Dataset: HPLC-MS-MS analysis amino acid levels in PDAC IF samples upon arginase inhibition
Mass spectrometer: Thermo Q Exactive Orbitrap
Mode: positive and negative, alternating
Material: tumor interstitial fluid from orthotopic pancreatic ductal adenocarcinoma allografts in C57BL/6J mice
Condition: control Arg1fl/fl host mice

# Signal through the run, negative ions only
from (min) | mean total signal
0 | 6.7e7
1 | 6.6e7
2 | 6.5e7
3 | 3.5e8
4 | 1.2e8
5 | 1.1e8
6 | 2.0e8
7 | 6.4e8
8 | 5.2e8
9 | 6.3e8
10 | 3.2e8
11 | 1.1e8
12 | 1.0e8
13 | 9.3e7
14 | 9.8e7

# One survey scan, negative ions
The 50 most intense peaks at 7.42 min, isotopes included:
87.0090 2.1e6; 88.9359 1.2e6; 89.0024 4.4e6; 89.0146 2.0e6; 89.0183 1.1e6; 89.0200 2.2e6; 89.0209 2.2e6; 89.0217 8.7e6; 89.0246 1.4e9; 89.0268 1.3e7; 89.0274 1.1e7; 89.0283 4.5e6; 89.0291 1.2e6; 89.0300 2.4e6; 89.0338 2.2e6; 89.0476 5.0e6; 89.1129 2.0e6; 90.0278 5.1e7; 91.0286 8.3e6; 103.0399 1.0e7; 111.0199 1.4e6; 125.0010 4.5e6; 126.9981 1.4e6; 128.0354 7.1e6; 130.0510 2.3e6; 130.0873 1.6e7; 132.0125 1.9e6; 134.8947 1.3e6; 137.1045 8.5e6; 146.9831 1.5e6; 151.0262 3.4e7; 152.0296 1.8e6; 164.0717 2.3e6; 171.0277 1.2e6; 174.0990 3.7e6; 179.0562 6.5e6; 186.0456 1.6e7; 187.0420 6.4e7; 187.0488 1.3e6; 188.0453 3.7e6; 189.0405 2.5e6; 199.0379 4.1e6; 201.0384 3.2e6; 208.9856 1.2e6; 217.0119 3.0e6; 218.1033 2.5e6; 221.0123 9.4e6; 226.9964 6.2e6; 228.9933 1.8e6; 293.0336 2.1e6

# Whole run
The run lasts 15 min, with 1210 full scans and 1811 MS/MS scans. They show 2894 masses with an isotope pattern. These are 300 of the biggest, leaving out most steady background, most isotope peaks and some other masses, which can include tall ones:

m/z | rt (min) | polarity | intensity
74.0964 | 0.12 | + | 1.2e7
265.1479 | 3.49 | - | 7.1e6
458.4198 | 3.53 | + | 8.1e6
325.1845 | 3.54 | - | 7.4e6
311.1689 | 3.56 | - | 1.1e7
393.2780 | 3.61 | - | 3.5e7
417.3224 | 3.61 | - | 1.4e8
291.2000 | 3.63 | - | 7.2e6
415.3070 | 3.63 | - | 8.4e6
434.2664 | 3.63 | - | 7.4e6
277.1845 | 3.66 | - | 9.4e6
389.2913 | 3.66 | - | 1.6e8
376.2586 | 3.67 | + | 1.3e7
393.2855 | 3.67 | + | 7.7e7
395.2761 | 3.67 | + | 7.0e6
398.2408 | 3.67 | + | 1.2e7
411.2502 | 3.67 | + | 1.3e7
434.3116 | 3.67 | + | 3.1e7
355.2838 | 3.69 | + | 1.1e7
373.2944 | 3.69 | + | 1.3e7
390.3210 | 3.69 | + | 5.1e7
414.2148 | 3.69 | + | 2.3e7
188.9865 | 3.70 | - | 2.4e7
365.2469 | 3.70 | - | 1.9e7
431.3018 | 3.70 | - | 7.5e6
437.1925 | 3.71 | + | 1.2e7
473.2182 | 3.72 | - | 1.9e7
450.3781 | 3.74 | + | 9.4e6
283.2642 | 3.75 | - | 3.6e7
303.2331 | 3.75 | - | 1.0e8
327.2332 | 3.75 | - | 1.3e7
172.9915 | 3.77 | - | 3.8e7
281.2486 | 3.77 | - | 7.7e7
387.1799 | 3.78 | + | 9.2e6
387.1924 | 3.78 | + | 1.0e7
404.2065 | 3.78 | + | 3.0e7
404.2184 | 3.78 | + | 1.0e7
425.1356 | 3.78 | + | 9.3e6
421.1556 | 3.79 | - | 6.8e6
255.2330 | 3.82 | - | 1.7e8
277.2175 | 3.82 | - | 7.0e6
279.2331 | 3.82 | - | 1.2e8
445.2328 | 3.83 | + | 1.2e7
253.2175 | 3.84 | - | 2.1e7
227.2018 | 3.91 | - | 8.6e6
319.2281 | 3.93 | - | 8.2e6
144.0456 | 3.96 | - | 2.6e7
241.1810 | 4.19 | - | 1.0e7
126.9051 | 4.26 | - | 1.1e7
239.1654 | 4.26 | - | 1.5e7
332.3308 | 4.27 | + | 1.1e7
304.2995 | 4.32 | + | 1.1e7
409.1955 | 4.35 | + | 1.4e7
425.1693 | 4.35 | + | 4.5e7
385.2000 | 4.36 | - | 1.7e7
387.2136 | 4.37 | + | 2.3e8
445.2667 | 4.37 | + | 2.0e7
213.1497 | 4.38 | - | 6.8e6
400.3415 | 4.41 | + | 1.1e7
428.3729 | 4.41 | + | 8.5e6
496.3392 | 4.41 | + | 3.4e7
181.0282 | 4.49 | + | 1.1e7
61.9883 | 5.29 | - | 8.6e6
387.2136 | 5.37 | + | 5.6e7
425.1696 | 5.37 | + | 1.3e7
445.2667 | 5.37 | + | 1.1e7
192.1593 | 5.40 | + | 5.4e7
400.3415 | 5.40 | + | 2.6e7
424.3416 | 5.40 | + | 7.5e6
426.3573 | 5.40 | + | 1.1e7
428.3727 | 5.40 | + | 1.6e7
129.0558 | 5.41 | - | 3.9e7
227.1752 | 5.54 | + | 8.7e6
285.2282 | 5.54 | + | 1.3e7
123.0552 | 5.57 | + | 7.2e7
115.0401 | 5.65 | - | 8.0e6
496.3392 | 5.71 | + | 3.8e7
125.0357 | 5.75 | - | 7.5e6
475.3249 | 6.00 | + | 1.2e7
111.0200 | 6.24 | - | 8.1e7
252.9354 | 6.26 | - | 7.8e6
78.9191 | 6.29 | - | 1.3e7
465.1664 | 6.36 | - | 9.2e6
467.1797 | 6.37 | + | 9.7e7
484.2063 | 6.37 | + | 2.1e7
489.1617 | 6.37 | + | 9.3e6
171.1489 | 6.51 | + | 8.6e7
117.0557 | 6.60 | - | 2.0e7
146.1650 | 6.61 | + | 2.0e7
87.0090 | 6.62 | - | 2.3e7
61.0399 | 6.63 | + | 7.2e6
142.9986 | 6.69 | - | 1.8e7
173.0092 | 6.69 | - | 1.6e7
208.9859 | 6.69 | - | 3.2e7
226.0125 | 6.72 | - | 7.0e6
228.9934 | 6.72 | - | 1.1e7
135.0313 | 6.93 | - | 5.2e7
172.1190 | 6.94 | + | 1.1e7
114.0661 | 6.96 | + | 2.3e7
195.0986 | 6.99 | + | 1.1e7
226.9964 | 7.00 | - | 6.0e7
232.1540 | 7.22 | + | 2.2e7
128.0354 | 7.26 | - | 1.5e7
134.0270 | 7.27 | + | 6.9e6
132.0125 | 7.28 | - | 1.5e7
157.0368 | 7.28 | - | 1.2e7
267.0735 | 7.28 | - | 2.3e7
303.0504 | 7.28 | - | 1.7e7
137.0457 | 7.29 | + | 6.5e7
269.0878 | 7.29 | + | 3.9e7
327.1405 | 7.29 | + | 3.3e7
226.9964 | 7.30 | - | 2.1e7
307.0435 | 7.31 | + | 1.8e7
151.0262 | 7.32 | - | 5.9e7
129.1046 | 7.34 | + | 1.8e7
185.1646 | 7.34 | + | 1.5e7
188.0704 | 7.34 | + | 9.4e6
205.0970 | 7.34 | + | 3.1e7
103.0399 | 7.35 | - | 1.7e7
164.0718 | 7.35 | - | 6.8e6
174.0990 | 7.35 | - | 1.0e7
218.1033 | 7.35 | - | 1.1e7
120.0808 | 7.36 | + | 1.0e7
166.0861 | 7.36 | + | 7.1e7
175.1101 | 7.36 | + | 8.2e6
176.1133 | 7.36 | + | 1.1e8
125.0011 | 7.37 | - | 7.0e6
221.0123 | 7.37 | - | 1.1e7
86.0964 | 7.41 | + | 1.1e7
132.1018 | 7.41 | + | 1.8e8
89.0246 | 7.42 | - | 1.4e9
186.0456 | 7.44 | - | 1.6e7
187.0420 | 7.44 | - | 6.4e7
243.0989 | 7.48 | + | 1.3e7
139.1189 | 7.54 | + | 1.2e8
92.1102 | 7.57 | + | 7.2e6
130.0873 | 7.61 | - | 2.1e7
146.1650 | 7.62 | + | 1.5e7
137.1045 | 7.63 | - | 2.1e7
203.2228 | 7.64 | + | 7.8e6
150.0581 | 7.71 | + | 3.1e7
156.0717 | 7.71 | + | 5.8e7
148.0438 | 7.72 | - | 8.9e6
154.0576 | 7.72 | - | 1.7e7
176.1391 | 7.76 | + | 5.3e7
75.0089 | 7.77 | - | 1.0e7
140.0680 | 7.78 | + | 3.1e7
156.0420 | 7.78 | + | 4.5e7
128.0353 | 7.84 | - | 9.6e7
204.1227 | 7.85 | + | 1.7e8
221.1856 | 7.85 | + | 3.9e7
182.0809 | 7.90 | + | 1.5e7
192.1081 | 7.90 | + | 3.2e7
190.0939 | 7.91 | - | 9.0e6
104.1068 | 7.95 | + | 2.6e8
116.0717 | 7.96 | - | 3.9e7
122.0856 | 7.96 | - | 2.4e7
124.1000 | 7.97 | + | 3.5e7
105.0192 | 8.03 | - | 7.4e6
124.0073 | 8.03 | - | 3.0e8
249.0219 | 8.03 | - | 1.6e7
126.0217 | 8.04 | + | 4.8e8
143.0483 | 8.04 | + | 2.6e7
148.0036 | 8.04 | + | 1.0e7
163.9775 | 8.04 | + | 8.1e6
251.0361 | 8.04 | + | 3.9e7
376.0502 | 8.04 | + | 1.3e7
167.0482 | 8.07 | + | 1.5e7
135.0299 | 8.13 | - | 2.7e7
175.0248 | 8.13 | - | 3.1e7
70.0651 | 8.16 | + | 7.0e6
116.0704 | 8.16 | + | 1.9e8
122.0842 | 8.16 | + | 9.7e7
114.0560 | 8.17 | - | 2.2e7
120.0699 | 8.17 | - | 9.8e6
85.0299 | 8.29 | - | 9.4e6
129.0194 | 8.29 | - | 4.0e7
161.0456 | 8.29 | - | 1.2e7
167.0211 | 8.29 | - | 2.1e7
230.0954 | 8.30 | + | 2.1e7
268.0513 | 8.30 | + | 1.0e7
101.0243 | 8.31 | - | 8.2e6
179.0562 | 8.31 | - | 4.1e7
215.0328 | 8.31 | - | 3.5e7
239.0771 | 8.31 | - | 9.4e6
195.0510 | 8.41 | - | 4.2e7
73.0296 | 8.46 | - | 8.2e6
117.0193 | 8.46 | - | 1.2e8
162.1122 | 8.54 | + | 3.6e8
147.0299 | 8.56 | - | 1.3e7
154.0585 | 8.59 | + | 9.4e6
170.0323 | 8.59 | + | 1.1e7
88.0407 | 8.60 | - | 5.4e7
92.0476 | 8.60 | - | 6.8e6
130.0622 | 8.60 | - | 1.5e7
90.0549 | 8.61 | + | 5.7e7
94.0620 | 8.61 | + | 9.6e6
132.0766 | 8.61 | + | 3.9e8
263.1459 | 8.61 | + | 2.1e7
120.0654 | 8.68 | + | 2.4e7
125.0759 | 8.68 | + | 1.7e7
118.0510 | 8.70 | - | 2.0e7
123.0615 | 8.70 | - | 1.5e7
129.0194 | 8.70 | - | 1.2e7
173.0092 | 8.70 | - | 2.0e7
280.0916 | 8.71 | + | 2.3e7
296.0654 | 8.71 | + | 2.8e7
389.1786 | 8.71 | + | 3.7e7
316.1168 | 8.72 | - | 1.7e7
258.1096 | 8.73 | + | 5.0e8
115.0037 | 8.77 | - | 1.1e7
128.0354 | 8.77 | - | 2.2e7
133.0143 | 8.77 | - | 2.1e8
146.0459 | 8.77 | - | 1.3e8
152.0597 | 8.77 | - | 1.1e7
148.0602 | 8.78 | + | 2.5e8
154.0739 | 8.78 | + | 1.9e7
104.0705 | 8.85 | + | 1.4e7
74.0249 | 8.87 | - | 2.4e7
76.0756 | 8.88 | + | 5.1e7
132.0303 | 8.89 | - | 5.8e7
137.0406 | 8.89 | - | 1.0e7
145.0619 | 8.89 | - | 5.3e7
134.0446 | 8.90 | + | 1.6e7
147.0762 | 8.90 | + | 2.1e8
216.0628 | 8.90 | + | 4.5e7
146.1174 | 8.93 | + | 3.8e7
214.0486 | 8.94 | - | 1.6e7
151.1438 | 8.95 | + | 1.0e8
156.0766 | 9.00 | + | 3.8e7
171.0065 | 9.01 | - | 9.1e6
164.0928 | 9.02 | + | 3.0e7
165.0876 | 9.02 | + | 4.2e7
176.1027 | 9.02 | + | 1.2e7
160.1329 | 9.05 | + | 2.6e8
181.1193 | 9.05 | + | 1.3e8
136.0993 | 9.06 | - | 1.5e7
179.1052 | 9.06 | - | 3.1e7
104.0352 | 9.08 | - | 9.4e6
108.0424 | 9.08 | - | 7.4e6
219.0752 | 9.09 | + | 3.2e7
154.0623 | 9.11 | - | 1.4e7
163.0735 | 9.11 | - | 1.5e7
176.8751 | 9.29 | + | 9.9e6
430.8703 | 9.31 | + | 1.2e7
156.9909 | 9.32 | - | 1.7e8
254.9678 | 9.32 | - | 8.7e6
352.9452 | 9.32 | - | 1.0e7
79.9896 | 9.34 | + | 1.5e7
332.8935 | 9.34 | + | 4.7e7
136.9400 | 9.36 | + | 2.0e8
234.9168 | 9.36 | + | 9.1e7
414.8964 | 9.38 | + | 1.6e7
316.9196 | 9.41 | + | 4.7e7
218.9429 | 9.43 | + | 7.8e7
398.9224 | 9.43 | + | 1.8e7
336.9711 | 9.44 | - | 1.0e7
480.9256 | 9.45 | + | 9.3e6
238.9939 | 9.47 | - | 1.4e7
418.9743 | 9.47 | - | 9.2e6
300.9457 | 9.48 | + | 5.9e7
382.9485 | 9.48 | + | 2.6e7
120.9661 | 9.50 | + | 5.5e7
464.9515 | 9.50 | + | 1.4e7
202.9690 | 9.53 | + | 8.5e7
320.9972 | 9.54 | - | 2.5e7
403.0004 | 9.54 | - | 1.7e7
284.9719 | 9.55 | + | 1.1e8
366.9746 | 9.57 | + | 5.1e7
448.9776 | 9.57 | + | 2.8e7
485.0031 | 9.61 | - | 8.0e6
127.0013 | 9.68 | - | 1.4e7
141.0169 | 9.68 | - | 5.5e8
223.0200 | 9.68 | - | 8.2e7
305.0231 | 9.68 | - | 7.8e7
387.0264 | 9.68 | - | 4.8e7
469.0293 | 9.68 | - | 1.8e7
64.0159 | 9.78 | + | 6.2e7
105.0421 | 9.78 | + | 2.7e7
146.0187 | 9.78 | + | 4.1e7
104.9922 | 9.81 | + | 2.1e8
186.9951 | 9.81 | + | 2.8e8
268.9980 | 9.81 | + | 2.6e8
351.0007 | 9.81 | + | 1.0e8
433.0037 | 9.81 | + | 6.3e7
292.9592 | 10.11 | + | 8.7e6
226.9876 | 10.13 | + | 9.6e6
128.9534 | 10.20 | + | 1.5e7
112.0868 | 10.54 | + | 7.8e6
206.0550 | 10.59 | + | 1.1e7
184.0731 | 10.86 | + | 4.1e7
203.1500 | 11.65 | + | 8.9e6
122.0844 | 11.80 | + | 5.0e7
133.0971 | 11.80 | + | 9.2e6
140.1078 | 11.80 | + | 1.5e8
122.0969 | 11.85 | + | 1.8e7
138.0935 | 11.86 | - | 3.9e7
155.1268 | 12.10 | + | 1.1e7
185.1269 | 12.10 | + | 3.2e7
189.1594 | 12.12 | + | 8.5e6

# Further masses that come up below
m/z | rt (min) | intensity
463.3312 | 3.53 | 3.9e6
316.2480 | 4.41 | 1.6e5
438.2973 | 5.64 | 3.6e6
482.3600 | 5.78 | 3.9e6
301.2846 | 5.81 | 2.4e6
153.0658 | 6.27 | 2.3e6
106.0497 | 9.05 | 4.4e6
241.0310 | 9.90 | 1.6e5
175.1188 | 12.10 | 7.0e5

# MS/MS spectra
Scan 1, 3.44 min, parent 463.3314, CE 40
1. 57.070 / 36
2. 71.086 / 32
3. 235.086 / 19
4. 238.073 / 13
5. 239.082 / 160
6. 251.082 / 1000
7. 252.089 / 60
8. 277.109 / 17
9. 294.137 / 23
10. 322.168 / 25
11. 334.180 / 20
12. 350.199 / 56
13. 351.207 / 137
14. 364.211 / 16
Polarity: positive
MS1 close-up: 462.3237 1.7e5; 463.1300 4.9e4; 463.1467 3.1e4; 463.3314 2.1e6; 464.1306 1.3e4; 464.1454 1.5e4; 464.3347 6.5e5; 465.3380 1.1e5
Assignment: [M+H]+ of C30H42N2O2; a weak lead is 1,4-bis(octylamino)anthracene-9,10-dione, CCCCCCCCNc1ccc(NCCCCCCCC)c2c1C(=O)c1ccccc1C2=O or something close to it. Class: Anthracenes.
Peaks: 239.082 = C14H11N2O2+; 251.082 = C15H11N2O2+; 351.207 = C22H27N2O2+
Candidates for C30H42N2O2 [M+H]+, with the chance of each: 26% 1,4-bis(octylamino)anthracene-9,10-dione, CCCCCCCCNc1ccc(NCCCCCCCC)c2c1C(=O)c1ccccc1C2=O; 26% 1,4-bis(2-ethylhexylamino)anthracene-9,10-dione, CCCCC(CC)CNc1ccc(NCC(CC)CCCC)c2c1C(=O)c1ccccc1C2=O; 48% other

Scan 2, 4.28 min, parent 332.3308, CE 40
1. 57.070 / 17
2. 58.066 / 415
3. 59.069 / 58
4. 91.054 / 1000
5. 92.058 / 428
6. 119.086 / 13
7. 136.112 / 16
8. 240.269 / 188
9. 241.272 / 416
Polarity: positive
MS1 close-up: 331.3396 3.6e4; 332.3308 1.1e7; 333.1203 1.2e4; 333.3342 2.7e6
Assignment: Benzyl-dimethyl-tetradecylammonium, CCCCCCCCCCCCCC[N+](C)(C)Cc1ccccc1 or a close isomer (C23H42N, [M]+). Class: Benzene and substituted derivatives.
Peaks: 58.066 = C3H8N+; 91.054 = C7H7+; 240.269 = C16H34N+

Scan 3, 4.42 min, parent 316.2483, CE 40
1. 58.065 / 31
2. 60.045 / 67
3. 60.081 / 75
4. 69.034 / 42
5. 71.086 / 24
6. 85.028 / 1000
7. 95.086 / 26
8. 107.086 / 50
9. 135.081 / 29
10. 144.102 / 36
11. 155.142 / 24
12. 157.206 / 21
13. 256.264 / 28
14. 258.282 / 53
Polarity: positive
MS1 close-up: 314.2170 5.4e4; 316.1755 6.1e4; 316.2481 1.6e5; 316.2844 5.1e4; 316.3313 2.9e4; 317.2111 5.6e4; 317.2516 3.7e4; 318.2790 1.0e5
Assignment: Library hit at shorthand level: CAR 10:0 | C17H33NO4 | [M+H]+. Compound class: acylcarnitine.
Peaks: 60.081 = C3H10N+; 71.086 = C5H11+; 85.028 = C4H5O2+; 95.086 = C7H11+; 144.102 = C7H14NO2+

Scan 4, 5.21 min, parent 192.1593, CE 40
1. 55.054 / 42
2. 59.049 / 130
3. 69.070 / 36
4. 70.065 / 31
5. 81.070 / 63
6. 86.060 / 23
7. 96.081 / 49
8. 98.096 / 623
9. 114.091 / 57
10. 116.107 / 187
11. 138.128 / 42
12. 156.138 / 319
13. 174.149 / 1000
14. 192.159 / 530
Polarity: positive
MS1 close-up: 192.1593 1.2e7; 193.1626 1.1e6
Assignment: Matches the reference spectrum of Triisopropanolamine. Formula C9H21NO3, ion [M+H]+, structure CC(O)CN(CC(C)O)CC(C)O.
Peaks: 59.049 = C3H7O+; 81.070 = C6H9+; 96.081 = C6H10N+; 98.096 = C6H12N+; 114.091 = C6H12NO+; 116.107 = C6H14NO+; 138.128 = C9H16N+; 156.138 = C9H18NO+; 174.149 = C9H20NO2+; 192.159 = precursor

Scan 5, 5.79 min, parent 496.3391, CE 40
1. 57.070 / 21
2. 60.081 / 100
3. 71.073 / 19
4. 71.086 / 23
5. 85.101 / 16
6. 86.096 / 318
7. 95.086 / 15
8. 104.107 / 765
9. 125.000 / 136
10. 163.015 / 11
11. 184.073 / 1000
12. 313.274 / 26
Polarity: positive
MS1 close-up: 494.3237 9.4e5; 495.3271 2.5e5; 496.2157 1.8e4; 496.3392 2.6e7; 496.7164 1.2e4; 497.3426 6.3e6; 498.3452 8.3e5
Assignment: lysophosphatidylcholine; LPC 16:0; C24H50NO7P; [M+H]+.
Peaks: 60.081 = C3H10N+; 86.096 = C5H12N+; 104.107 = C5H14NO+; 125.000 = C2H6O4P+; 184.073 = C5H15NO4P+

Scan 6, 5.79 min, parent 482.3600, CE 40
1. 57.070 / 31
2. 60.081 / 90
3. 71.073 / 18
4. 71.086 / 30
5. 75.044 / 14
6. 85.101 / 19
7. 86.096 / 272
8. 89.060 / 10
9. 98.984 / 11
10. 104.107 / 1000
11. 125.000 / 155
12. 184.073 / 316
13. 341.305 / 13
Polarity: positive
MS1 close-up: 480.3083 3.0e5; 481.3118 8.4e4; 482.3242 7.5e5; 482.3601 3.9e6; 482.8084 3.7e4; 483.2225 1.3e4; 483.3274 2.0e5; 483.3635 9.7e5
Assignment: [M+H]+ of LPC O-16:0, C24H52NO6P; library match, given at the level the spectrum supports. Class: ether lysophosphatidylcholine.
Peaks: 57.070 = C4H9+; 60.081 = C3H10N+; 71.086 = C5H11+; 75.044 = C3H7O2+; 85.101 = C6H13+; 86.096 = C5H12N+; 104.107 = C5H14NO+; 125.000 = C2H6O4P+; 184.073 = C5H15NO4P+

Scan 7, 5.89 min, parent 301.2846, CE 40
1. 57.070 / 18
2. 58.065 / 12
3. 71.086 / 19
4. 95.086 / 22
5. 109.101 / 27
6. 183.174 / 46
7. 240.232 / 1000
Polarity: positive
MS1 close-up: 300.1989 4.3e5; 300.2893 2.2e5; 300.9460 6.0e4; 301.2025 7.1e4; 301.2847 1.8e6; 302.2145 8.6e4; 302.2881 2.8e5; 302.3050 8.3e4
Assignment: Likely lauramidopropyl dimethylamine oxide, CCCCCCCCCCCC(=O)NCCC[N+](C)(C)[O-] or a close isomer (C17H36N2O2, [M+H]+). Class: Fatty Acyls.
Peaks: 183.174 = C12H23O+; 240.232 = C15H30NO+

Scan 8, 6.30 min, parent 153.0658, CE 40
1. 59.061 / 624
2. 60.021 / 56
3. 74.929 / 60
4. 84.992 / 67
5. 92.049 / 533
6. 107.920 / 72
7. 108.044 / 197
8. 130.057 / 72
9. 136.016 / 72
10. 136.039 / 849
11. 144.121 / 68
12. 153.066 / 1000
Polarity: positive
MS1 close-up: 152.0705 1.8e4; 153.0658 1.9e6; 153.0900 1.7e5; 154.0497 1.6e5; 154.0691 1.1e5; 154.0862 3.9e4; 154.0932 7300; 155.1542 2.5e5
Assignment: Tentatively N1-Methyl-4-pyridone-3-carboxamide, Cn1ccc(=O)c(C(N)=O)c1 (C7H8N2O2, [M+H]+).
Peaks: 92.049 = C6H6N+; 108.044 = C6H6NO+; 136.039 = C7H6NO2+; 153.066 = precursor
Candidates for C7H8N2O2 [M+H]+, with the chance of each: 64% N1-Methyl-4-pyridone-3-carboxamide, Cn1ccc(=O)c(C(N)=O)c1; 36% other

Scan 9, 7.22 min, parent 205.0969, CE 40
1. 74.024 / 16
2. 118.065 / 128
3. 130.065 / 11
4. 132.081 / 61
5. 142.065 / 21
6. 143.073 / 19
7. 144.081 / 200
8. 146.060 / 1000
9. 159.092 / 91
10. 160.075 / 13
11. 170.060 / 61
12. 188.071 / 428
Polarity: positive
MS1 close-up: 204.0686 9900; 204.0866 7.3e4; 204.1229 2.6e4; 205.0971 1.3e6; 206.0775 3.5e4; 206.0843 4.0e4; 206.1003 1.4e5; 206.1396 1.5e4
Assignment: Level 2: Tryptophan | C11H12N2O2 | [M+H]+ | NC(Cc1c[nH]c2ccccc12)C(=O)O. Class: Organoheterocyclic compounds / Indoles and derivatives.
Peaks: 74.024 = C2H4NO2+; 118.065 = C8H8N+ (*c1c[nH]c2ccccc12); 130.065 = C9H8N+ indolylmethyl (quinolinium); 132.081 = C9H10N+ (*Cc1c[nH]c2ccccc12); 142.065 = C10H8N+; 144.081 = C10H10N+; 146.060 = C9H8NO+; 159.092 = C10H11N2+ tryptophan immonium; 160.075 = C10H10NO+; 170.060 = C11H8NO+; 188.071 = C11H10NO2+

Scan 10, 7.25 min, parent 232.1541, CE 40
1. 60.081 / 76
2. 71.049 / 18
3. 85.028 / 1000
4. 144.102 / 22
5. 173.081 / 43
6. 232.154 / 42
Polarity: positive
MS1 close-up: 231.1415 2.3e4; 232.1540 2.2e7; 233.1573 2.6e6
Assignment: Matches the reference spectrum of CAR 4:0: C11H22NO4, ion [M]+. Belongs to acylcarnitine.
Peaks: 60.081 = C3H10N+; 71.049 = C4H7O+; 85.028 = C4H5O2+; 144.102 = C7H14NO2+; 173.081 = C8H13O4+; 232.154 = precursor

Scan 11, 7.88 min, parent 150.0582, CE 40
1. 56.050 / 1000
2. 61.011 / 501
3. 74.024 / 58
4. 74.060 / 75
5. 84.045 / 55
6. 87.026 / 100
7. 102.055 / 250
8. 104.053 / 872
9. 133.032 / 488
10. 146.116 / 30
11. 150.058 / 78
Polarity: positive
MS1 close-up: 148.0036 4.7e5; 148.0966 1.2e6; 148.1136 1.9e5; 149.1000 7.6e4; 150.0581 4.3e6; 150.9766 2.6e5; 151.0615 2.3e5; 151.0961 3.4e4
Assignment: [M+H]+, C5H11NO2S, OC(=O)C(N)CCSC, Methionine [level 2]. Class: Organic acids and derivatives / Carboxylic acids and derivatives.
Peaks: 56.050 = C3H6N+; 61.011 = C2H5S+; 74.024 = C2H4NO2+; 74.060 = C3H8NO+; 84.045 = C4H6NO+; 87.026 = C4H7S+; 102.055 = C4H8NO2+; 104.053 = C4H10NS+; 133.032 = C5H9O2S+; 150.058 = precursor

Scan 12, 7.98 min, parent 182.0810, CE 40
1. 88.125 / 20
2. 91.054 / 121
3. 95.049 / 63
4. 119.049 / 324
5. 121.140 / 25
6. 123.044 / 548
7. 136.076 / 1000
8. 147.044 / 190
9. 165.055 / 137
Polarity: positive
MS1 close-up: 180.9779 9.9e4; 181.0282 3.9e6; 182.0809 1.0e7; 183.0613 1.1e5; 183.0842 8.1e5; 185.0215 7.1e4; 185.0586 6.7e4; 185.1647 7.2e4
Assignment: Neutral formula C9H11NO3 ([M+H]+); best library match Tyrosine, SMILES C(c1ccc(O)cc1)C(N)C(=O)O. Compound class: Carboxylic acids and derivatives.
Peaks: 91.054 = C7H7+; 95.049 = C6H7O+; 119.049 = C8H7O+; 123.044 = C7H7O2+; 136.076 = C8H10NO+; 147.044 = C9H7O2+; 165.055 = C9H9O3+

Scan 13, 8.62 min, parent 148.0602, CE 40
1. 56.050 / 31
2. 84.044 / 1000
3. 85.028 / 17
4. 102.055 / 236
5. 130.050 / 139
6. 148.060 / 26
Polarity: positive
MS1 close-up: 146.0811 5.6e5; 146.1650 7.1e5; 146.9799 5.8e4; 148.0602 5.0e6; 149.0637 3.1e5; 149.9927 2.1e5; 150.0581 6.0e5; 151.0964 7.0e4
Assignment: [M+H]+, C5H9NO4, NC(CCC(=O)O)C(=O)O, glutamic acid [level 2]. (Organic acids and derivatives > Carboxylic acids and derivatives).
Peaks: 56.050 = C3H6N+; 84.044 = C4H6NO+; 85.028 = C4H5O2+; 102.055 = C4H8NO2+; 130.050 = C5H8NO3+; 148.060 = precursor

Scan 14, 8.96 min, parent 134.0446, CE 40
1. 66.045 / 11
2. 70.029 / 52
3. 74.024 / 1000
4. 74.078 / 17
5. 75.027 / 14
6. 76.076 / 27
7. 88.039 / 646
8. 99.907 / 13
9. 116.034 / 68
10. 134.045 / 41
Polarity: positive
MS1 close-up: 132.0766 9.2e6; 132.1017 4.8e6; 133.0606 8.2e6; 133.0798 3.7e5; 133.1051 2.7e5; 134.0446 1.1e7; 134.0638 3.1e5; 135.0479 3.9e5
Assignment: C4H7NO4, seen as [M+H]+; assigned to Aspartic acid, NC(CC(=O)O)C(=O)O. Class: Carboxylic acids and derivatives.
Peaks: 70.029 = C3H4NO+; 74.024 = C2H4NO2+; 88.039 = C3H6NO2+; 116.034 = C4H6NO3+; 134.045 = precursor
Candidates for C4H7NO4 [M+H]+, with the chance of each: 97% Aspartic acid, NC(CC(=O)O)C(=O)O; 3% other

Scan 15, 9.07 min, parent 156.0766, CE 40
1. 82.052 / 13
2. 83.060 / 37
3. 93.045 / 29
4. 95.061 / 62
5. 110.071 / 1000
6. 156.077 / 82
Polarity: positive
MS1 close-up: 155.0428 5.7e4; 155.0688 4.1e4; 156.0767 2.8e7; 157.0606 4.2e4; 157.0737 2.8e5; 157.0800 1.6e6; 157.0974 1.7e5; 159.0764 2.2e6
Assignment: C6H9N3O2, seen as [M+H]+. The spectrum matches histidine, NC(Cc1cnc[nH]1)C(=O)O (MSI level 2). Compound class: Organic acids and derivatives / Carboxylic acids and derivatives.
Peaks: 83.060 = C4H7N2+ (*Cc1cnc[nH]1); 93.045 = C5H5N2+; 95.061 = C5H7N2+; 110.071 = C5H8N3+ histidine immonium; 156.077 = precursor

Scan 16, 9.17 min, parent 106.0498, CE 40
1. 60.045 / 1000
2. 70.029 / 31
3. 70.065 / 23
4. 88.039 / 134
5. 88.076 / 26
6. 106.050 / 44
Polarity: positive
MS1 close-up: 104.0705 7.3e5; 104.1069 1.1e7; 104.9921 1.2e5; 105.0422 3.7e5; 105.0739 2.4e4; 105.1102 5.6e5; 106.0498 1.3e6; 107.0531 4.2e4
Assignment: C3H7NO3, seen as [M+H]+; assigned to SERINE, NC(CO)C(=O)O. Class: Carboxylic acids and derivatives.
Peaks: 60.045 = C2H6NO+; 88.039 = C3H6NO2+; 106.050 = precursor
Candidates for C3H7NO3 [M+H]+, with the chance of each: 92% SERINE, NC(CO)C(=O)O; 8% other

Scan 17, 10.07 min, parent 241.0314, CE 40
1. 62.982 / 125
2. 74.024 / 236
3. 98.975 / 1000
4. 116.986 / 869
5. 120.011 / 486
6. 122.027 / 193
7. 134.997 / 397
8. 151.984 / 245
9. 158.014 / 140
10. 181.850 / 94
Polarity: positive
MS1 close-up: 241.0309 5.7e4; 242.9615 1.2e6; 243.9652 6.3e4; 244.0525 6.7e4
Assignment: C6H12N2O4S2, seen as [M+H]+; assigned to Cystine, NC(CSSCC(N)C(=O)O)C(=O)O. Class: Carboxylic acids and derivatives.
Peaks: 74.024 = C2H4NO2+; 98.975 = H3O4S+; 120.011 = C3H6NO2S+; 122.027 = C3H8NO2S+; 151.984 = C3H6NO2S2+; 158.014 = C5H6N2O2S+•
Candidates for C6H12N2O4S2 [M+H]+, with the chance of each: 97% Cystine, NC(CSSCC(N)C(=O)O)C(=O)O; 3% other

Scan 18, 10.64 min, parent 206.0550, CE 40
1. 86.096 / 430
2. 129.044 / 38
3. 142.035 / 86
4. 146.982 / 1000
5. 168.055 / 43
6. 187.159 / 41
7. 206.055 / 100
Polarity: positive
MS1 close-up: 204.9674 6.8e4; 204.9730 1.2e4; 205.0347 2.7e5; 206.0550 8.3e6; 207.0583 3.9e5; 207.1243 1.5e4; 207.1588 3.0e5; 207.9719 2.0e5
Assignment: Likely Phosphocholine, C[N+](C)(C)CCOP(=O)([O-])O (C5H14NO4P, [M+Na]+). Class: Organic phosphoric acids and derivatives.
Peaks: 86.096 = C5H12N+; 146.982 = C2H5NaO4P+; 206.055 = precursor
Candidates for C5H14NO4P [M+Na]+, with the chance of each: 88% Phosphocholine, C[N+](C)(C)CCOP(=O)([O-])O; 12% other

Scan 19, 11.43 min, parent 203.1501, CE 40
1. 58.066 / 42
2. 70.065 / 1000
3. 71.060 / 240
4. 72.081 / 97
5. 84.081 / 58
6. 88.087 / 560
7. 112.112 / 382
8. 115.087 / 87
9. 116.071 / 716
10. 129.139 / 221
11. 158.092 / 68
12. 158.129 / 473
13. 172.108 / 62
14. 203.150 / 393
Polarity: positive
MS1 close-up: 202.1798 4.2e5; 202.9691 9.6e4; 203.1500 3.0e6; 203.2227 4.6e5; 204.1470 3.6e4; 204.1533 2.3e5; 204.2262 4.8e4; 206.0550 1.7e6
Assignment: Tentatively Symmetric dimethylarginine, CN=C(NC)NCCCC(N)C(=O)O (C8H18N4O2, [M+H]+). Class: Carboxylic acids and derivatives.
Peaks: 58.066 = C3H8N+; 70.065 = C4H8N+; 71.060 = C3H7N2+; 72.081 = C4H10N+; 84.081 = C5H10N+; 88.087 = C3H10N3+; 112.112 = C7H14N+; 115.087 = C5H11N2O+; 116.071 = C5H10NO2+; 129.139 = C7H17N2+; 158.092 = C6H12N3O2+; 158.129 = C7H16N3O+; 172.108 = C7H14N3O2+; 203.150 = precursor
Candidates for C8H18N4O2 [M+H]+, with the chance of each: 52% Symmetric dimethylarginine, CN=C(NC)NCCCC(N)C(=O)O; 12% N,N-dimethylarginine, [H]N=C(NCCCC(N)C(=O)O)N(C)C; 36% other

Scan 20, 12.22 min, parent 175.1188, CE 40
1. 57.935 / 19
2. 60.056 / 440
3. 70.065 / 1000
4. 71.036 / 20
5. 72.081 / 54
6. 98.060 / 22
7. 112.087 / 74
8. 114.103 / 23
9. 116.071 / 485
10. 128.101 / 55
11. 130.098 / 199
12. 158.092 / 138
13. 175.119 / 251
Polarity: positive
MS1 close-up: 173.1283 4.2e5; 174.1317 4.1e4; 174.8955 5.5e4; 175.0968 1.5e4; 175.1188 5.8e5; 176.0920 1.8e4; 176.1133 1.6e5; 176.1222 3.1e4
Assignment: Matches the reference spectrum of Arginine. Formula C6H14N4O2, ion [M+H]+, structure N=C(N)NCCCC(N)C(=O)O. Class: Organic acids and derivatives / Carboxylic acids and derivatives.
Peaks: 70.065 = C4H8N+; 72.081 = C4H10N+; 98.060 = C5H8NO+; 112.087 = C5H10N3+; 116.071 = C5H10NO2+ (*CCCC(N)C(=O)O); 130.098 = C5H12N3O+; 158.092 = C6H12N3O2+; 175.119 = precursor

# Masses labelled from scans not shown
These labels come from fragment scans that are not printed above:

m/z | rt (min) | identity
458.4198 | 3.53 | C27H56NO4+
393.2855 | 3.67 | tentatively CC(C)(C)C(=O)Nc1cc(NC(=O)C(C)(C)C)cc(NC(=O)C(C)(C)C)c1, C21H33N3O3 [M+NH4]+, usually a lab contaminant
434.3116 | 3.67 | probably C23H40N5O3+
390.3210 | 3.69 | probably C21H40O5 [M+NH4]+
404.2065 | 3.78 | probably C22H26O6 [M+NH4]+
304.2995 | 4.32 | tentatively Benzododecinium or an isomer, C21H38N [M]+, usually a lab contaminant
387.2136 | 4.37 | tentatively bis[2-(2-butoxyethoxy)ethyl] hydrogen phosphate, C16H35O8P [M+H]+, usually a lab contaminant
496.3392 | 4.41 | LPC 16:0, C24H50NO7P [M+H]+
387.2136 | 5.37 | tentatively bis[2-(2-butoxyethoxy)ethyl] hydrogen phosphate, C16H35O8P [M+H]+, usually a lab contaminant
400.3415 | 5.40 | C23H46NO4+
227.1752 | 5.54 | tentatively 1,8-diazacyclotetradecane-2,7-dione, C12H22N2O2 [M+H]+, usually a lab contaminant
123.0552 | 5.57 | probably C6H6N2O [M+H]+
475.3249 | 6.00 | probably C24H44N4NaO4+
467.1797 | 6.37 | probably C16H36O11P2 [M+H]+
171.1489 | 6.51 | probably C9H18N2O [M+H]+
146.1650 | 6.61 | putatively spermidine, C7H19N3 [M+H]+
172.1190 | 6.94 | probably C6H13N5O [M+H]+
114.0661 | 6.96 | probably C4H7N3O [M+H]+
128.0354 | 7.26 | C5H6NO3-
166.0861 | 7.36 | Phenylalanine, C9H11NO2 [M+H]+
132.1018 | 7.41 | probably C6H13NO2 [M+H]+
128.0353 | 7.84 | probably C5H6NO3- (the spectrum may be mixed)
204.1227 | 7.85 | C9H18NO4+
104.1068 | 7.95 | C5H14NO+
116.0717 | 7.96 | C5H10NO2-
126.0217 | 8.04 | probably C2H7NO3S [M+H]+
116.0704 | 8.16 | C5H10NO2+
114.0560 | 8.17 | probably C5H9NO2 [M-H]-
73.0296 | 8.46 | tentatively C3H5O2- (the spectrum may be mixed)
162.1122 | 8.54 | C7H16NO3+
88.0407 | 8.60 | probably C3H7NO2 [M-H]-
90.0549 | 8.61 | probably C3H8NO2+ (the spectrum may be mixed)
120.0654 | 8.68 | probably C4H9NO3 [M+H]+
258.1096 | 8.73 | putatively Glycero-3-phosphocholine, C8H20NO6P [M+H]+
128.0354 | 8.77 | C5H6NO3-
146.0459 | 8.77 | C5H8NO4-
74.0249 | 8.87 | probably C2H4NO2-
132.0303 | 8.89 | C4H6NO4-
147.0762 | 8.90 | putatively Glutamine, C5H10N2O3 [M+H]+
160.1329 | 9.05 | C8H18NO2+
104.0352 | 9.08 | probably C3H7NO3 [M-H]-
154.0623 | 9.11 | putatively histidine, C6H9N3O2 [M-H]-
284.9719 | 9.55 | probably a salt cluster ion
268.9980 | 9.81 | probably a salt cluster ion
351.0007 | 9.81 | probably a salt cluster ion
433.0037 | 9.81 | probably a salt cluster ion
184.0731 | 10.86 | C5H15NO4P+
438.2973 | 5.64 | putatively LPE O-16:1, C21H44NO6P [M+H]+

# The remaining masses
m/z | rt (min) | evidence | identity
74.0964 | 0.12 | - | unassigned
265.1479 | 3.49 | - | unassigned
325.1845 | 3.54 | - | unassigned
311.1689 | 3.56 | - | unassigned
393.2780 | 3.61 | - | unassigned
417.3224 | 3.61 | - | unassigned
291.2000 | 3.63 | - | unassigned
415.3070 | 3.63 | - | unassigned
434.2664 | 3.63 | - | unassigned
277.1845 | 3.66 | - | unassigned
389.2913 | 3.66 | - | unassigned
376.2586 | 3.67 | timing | probably [M+H]+ of the molecule that gives 393.2855 (C21H33N3O3), usually a lab contaminant
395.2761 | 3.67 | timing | probably [M+Na]+ of the molecule that gives 390.3210 (C21H40O5)
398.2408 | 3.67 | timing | probably [M+Na]+ of the molecule that gives 393.2855 (C21H33N3O3), usually a lab contaminant
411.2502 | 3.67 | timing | probably [M+K]+ of the molecule that gives 390.3210 (C21H40O5)
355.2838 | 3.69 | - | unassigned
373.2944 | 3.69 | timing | probably [M+H]+ of the molecule that gives 390.3210 (C21H40O5)
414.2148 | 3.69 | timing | probably [M+K]+ of the molecule that gives 393.2855 (C21H33N3O3), usually a lab contaminant
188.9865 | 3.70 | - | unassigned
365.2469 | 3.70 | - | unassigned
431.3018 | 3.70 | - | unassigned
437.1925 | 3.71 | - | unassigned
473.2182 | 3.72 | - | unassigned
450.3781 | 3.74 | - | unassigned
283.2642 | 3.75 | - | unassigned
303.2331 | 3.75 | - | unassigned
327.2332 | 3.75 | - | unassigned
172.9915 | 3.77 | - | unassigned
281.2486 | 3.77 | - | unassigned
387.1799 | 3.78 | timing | probably [M+H]+ of the molecule that gives 404.2065 (C22H26O6)
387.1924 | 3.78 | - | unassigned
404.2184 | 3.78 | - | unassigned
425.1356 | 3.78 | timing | probably [M+K]+ of the molecule that gives 404.2065 (C22H26O6)
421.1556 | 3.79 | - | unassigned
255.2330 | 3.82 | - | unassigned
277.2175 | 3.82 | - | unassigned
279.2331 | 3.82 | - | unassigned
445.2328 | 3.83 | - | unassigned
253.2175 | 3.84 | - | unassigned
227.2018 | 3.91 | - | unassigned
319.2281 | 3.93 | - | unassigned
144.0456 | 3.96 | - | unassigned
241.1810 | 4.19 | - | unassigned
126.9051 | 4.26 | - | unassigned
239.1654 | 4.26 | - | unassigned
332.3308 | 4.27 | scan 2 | Benzyl-dimethyl-tetradecylammonium or an isomer, C23H42N [M]+, usually a lab contaminant
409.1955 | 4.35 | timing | probably [M+Na]+ of the molecule that gives 387.2136 (C16H35O8P), usually a lab contaminant
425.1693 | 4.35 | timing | probably [M+K]+ of the molecule that gives 387.2136 (C16H35O8P), usually a lab contaminant
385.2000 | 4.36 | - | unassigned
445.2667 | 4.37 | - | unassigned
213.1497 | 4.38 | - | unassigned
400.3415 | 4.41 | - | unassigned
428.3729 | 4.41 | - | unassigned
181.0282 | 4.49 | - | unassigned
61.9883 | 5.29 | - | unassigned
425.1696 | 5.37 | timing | probably [M+K]+ of the molecule that gives 387.2136 (C16H35O8P), usually a lab contaminant
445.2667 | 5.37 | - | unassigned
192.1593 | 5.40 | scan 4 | putatively Triisopropanolamine, C9H21NO3 [M+H]+, usually a lab contaminant
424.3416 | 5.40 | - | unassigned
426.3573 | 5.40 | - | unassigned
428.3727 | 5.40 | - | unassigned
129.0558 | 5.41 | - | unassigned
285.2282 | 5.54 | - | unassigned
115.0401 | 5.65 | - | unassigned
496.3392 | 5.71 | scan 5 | LPC 16:0, C24H50NO7P [M+H]+
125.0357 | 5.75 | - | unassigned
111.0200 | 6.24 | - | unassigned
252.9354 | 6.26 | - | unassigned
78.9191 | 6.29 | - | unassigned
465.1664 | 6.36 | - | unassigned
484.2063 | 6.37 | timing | probably [M+NH4]+ of the molecule that gives 467.1797 (C16H36O11P2)
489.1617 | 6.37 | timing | probably [M+Na]+ of the molecule that gives 467.1797 (C16H36O11P2)
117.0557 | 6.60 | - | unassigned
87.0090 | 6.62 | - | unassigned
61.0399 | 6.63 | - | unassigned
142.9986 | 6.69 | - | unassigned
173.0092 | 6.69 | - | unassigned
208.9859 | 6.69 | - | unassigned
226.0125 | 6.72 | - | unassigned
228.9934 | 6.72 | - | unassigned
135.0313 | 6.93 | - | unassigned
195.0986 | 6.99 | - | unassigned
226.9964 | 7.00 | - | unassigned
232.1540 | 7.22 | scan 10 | putatively CAR 4:0, C11H22NO4 [M]+
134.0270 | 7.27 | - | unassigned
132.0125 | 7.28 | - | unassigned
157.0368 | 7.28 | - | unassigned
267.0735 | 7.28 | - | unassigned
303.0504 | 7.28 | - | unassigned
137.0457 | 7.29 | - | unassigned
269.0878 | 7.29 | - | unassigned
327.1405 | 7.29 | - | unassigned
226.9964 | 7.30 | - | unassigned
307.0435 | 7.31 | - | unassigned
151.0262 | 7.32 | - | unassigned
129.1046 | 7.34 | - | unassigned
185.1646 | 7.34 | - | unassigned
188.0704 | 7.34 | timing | probably [M+H-NH3]+ of the molecule that gives 205.0970 (putatively Tryptophan)
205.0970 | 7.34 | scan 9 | putatively Tryptophan, C11H12N2O2 [M+H]+
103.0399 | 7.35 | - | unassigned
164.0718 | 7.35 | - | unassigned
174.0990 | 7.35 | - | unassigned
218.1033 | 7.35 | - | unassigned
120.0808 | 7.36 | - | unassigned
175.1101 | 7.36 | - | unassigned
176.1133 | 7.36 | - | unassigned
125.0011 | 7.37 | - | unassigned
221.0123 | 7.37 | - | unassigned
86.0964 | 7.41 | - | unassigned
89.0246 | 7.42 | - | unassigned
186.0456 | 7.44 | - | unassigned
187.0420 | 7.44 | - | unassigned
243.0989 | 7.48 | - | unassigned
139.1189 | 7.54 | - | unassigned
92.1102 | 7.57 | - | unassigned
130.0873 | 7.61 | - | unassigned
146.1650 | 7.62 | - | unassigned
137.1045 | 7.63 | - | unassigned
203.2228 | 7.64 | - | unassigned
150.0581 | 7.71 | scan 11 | putatively Methionine, C5H11NO2S [M+H]+
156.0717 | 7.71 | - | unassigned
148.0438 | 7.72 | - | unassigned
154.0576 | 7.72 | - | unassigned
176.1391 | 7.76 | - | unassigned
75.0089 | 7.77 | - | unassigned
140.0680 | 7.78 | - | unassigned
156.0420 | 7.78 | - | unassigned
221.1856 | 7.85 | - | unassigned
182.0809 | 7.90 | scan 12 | putatively Tyrosine, C9H11NO3 [M+H]+
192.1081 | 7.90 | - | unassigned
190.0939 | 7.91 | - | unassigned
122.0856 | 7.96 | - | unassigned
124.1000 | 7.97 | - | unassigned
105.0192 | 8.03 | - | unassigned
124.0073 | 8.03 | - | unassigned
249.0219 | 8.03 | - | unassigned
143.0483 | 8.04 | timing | probably [M+NH4]+ of the molecule that gives 126.0217 (C2H7NO3S)
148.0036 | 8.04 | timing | probably [M+Na]+ of the molecule that gives 126.0217 (C2H7NO3S)
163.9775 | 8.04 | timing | probably [M+K]+ of the molecule that gives 126.0217 (C2H7NO3S)
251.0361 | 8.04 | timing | probably [2M+H]+ of the molecule that gives 126.0217 (C2H7NO3S)
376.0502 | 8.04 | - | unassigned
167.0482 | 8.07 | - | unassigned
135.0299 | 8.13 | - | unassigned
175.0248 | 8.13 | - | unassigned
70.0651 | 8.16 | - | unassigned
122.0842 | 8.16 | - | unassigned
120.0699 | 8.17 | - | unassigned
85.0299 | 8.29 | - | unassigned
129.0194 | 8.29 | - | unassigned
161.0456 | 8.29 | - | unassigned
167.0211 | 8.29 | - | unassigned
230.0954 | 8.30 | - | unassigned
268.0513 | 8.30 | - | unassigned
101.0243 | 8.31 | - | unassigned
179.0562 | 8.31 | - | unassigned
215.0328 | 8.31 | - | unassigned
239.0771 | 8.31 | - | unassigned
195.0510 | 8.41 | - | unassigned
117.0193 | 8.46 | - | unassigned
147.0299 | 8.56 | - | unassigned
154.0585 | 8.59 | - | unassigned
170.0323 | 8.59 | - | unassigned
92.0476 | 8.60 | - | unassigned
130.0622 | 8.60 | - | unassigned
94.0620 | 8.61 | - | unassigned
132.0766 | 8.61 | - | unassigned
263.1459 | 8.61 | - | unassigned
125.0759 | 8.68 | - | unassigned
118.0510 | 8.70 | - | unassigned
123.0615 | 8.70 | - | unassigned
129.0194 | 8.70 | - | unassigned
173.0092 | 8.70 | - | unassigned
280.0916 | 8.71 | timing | probably [M+Na]+ of the molecule that gives 258.1096 (putatively Glycero-3-phosphocholine)
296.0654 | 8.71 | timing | probably [M+K]+ of the molecule that gives 258.1096 (putatively Glycero-3-phosphocholine)
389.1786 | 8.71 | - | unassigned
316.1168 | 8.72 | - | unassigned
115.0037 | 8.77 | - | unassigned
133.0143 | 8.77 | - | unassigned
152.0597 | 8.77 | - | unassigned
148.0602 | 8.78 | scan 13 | putatively glutamic acid, C5H9NO4 [M+H]+
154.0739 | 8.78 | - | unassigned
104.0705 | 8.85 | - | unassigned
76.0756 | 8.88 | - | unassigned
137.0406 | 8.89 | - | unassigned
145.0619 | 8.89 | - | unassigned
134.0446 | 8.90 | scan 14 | Aspartic acid, C4H7NO4 [M+H]+
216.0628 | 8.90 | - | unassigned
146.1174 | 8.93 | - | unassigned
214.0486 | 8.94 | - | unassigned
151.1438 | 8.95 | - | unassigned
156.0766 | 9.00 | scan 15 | putatively histidine, C6H9N3O2 [M+H]+
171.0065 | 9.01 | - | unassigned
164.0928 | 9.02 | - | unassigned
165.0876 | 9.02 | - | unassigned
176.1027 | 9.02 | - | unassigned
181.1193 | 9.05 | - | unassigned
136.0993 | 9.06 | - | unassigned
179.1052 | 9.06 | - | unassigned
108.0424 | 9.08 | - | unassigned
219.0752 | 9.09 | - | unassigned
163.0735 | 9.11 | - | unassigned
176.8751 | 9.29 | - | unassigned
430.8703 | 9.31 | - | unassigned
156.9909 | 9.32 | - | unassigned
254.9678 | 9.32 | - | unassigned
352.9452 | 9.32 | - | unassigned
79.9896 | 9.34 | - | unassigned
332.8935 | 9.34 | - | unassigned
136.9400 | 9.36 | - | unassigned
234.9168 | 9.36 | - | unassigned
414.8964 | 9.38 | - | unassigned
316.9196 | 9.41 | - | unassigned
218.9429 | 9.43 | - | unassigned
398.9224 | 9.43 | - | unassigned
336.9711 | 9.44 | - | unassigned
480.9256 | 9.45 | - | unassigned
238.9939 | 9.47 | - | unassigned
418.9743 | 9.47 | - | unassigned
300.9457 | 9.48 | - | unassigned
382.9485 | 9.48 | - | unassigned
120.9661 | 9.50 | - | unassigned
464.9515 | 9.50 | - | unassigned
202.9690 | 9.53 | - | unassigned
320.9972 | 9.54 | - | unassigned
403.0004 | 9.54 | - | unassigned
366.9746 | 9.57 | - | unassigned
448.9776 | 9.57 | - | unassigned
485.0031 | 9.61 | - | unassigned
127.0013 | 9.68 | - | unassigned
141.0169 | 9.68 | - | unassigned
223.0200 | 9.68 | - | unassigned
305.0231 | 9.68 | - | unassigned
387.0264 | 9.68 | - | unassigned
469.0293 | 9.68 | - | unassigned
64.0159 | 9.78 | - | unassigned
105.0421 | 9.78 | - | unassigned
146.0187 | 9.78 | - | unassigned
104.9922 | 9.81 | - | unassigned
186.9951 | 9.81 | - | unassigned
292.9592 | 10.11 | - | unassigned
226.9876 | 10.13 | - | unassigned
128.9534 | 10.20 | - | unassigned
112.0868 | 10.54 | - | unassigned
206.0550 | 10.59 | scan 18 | likely Phosphocholine, C5H14NO4P [M+Na]+
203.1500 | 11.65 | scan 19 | tentatively Symmetric dimethylarginine, C8H18N4O2 [M+H]+
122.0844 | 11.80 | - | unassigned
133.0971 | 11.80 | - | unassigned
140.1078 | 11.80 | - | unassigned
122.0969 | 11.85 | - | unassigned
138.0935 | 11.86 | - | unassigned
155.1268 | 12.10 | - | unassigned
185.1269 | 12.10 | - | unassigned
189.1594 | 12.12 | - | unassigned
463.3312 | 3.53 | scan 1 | tentatively 1,4-bis(octylamino)anthracene-9,10-dione or an isomer, C30H42N2O2 [M+H]+, usually a lab contaminant
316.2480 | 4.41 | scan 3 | putatively CAR 10:0, C17H33NO4 [M+H]+
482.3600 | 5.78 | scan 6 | putatively LPC O-16:0, C24H52NO6P [M+H]+
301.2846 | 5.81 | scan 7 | likely lauramidopropyl dimethylamine oxide or an isomer, C17H36N2O2 [M+H]+, usually a lab contaminant
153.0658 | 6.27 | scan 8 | tentatively N1-Methyl-4-pyridone-3-carboxamide, C7H8N2O2 [M+H]+
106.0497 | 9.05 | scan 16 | SERINE, C3H7NO3 [M+H]+
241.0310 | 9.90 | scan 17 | Cystine, C6H12N2O4S2 [M+H]+
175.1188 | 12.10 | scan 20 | putatively Arginine, C6H14N4O2 [M+H]+

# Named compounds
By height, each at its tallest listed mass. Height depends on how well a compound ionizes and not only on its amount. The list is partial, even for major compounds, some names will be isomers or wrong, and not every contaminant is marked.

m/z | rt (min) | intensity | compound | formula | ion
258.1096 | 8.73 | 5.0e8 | putatively Glycero-3-phosphocholine | C8H20NO6P | [M+H]+
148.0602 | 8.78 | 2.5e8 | putatively glutamic acid | C5H9NO4 | [M+H]+
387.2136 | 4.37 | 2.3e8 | tentatively bis[2-(2-butoxyethoxy)ethyl] hydrogen phosphate, usually a lab contaminant | C16H35O8P | [M+H]+
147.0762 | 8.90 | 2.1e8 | putatively Glutamine | C5H10N2O3 | [M+H]+
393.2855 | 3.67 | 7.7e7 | tentatively CC(C)(C)C(=O)Nc1cc(NC(=O)C(C)(C)C)cc(NC(=O)C(C)(C)C)c1, usually a lab contaminant | C21H33N3O3 | [M+NH4]+
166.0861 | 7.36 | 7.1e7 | Phenylalanine | C9H11NO2 | [M+H]+
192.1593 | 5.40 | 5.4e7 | putatively Triisopropanolamine, usually a lab contaminant | C9H21NO3 | [M+H]+
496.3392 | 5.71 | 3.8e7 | LPC 16:0 | C24H50NO7P | [M+H]+
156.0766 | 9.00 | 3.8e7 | putatively histidine | C6H9N3O2 | [M+H]+
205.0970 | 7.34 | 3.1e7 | putatively Tryptophan | C11H12N2O2 | [M+H]+
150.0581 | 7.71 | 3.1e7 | putatively Methionine | C5H11NO2S | [M+H]+
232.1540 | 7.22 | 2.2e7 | putatively CAR 4:0 | C11H22NO4 | [M]+
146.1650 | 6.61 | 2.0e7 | putatively spermidine | C7H19N3 | [M+H]+
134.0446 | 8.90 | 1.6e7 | Aspartic acid | C4H7NO4 | [M+H]+
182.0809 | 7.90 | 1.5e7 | putatively Tyrosine | C9H11NO3 | [M+H]+
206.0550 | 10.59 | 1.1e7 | likely Phosphocholine | C5H14NO4P | [M+Na]+
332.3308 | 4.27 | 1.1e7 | Benzyl-dimethyl-tetradecylammonium or an isomer, usually a lab contaminant | C23H42N | [M]+
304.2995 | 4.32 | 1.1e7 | tentatively Benzododecinium or an isomer, usually a lab contaminant | C21H38N | [M]+
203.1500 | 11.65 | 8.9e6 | tentatively Symmetric dimethylarginine | C8H18N4O2 | [M+H]+
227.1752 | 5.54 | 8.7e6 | tentatively 1,8-diazacyclotetradecane-2,7-dione, usually a lab contaminant | C12H22N2O2 | [M+H]+
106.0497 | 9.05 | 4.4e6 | SERINE | C3H7NO3 | [M+H]+
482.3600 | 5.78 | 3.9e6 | putatively LPC O-16:0 | C24H52NO6P | [M+H]+
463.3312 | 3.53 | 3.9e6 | tentatively 1,4-bis(octylamino)anthracene-9,10-dione or an isomer, usually a lab contaminant | C30H42N2O2 | [M+H]+
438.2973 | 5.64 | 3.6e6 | putatively LPE O-16:1 | C21H44NO6P | [M+H]+
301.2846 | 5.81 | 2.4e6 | likely lauramidopropyl dimethylamine oxide or an isomer, usually a lab contaminant | C17H36N2O2 | [M+H]+
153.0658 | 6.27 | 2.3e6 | tentatively N1-Methyl-4-pyridone-3-carboxamide | C7H8N2O2 | [M+H]+
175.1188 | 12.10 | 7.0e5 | putatively Arginine | C6H14N4O2 | [M+H]+
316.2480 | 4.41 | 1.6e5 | putatively CAR 10:0 | C17H33NO4 | [M+H]+
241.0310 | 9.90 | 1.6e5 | Cystine | C6H12N2O4S2 | [M+H]+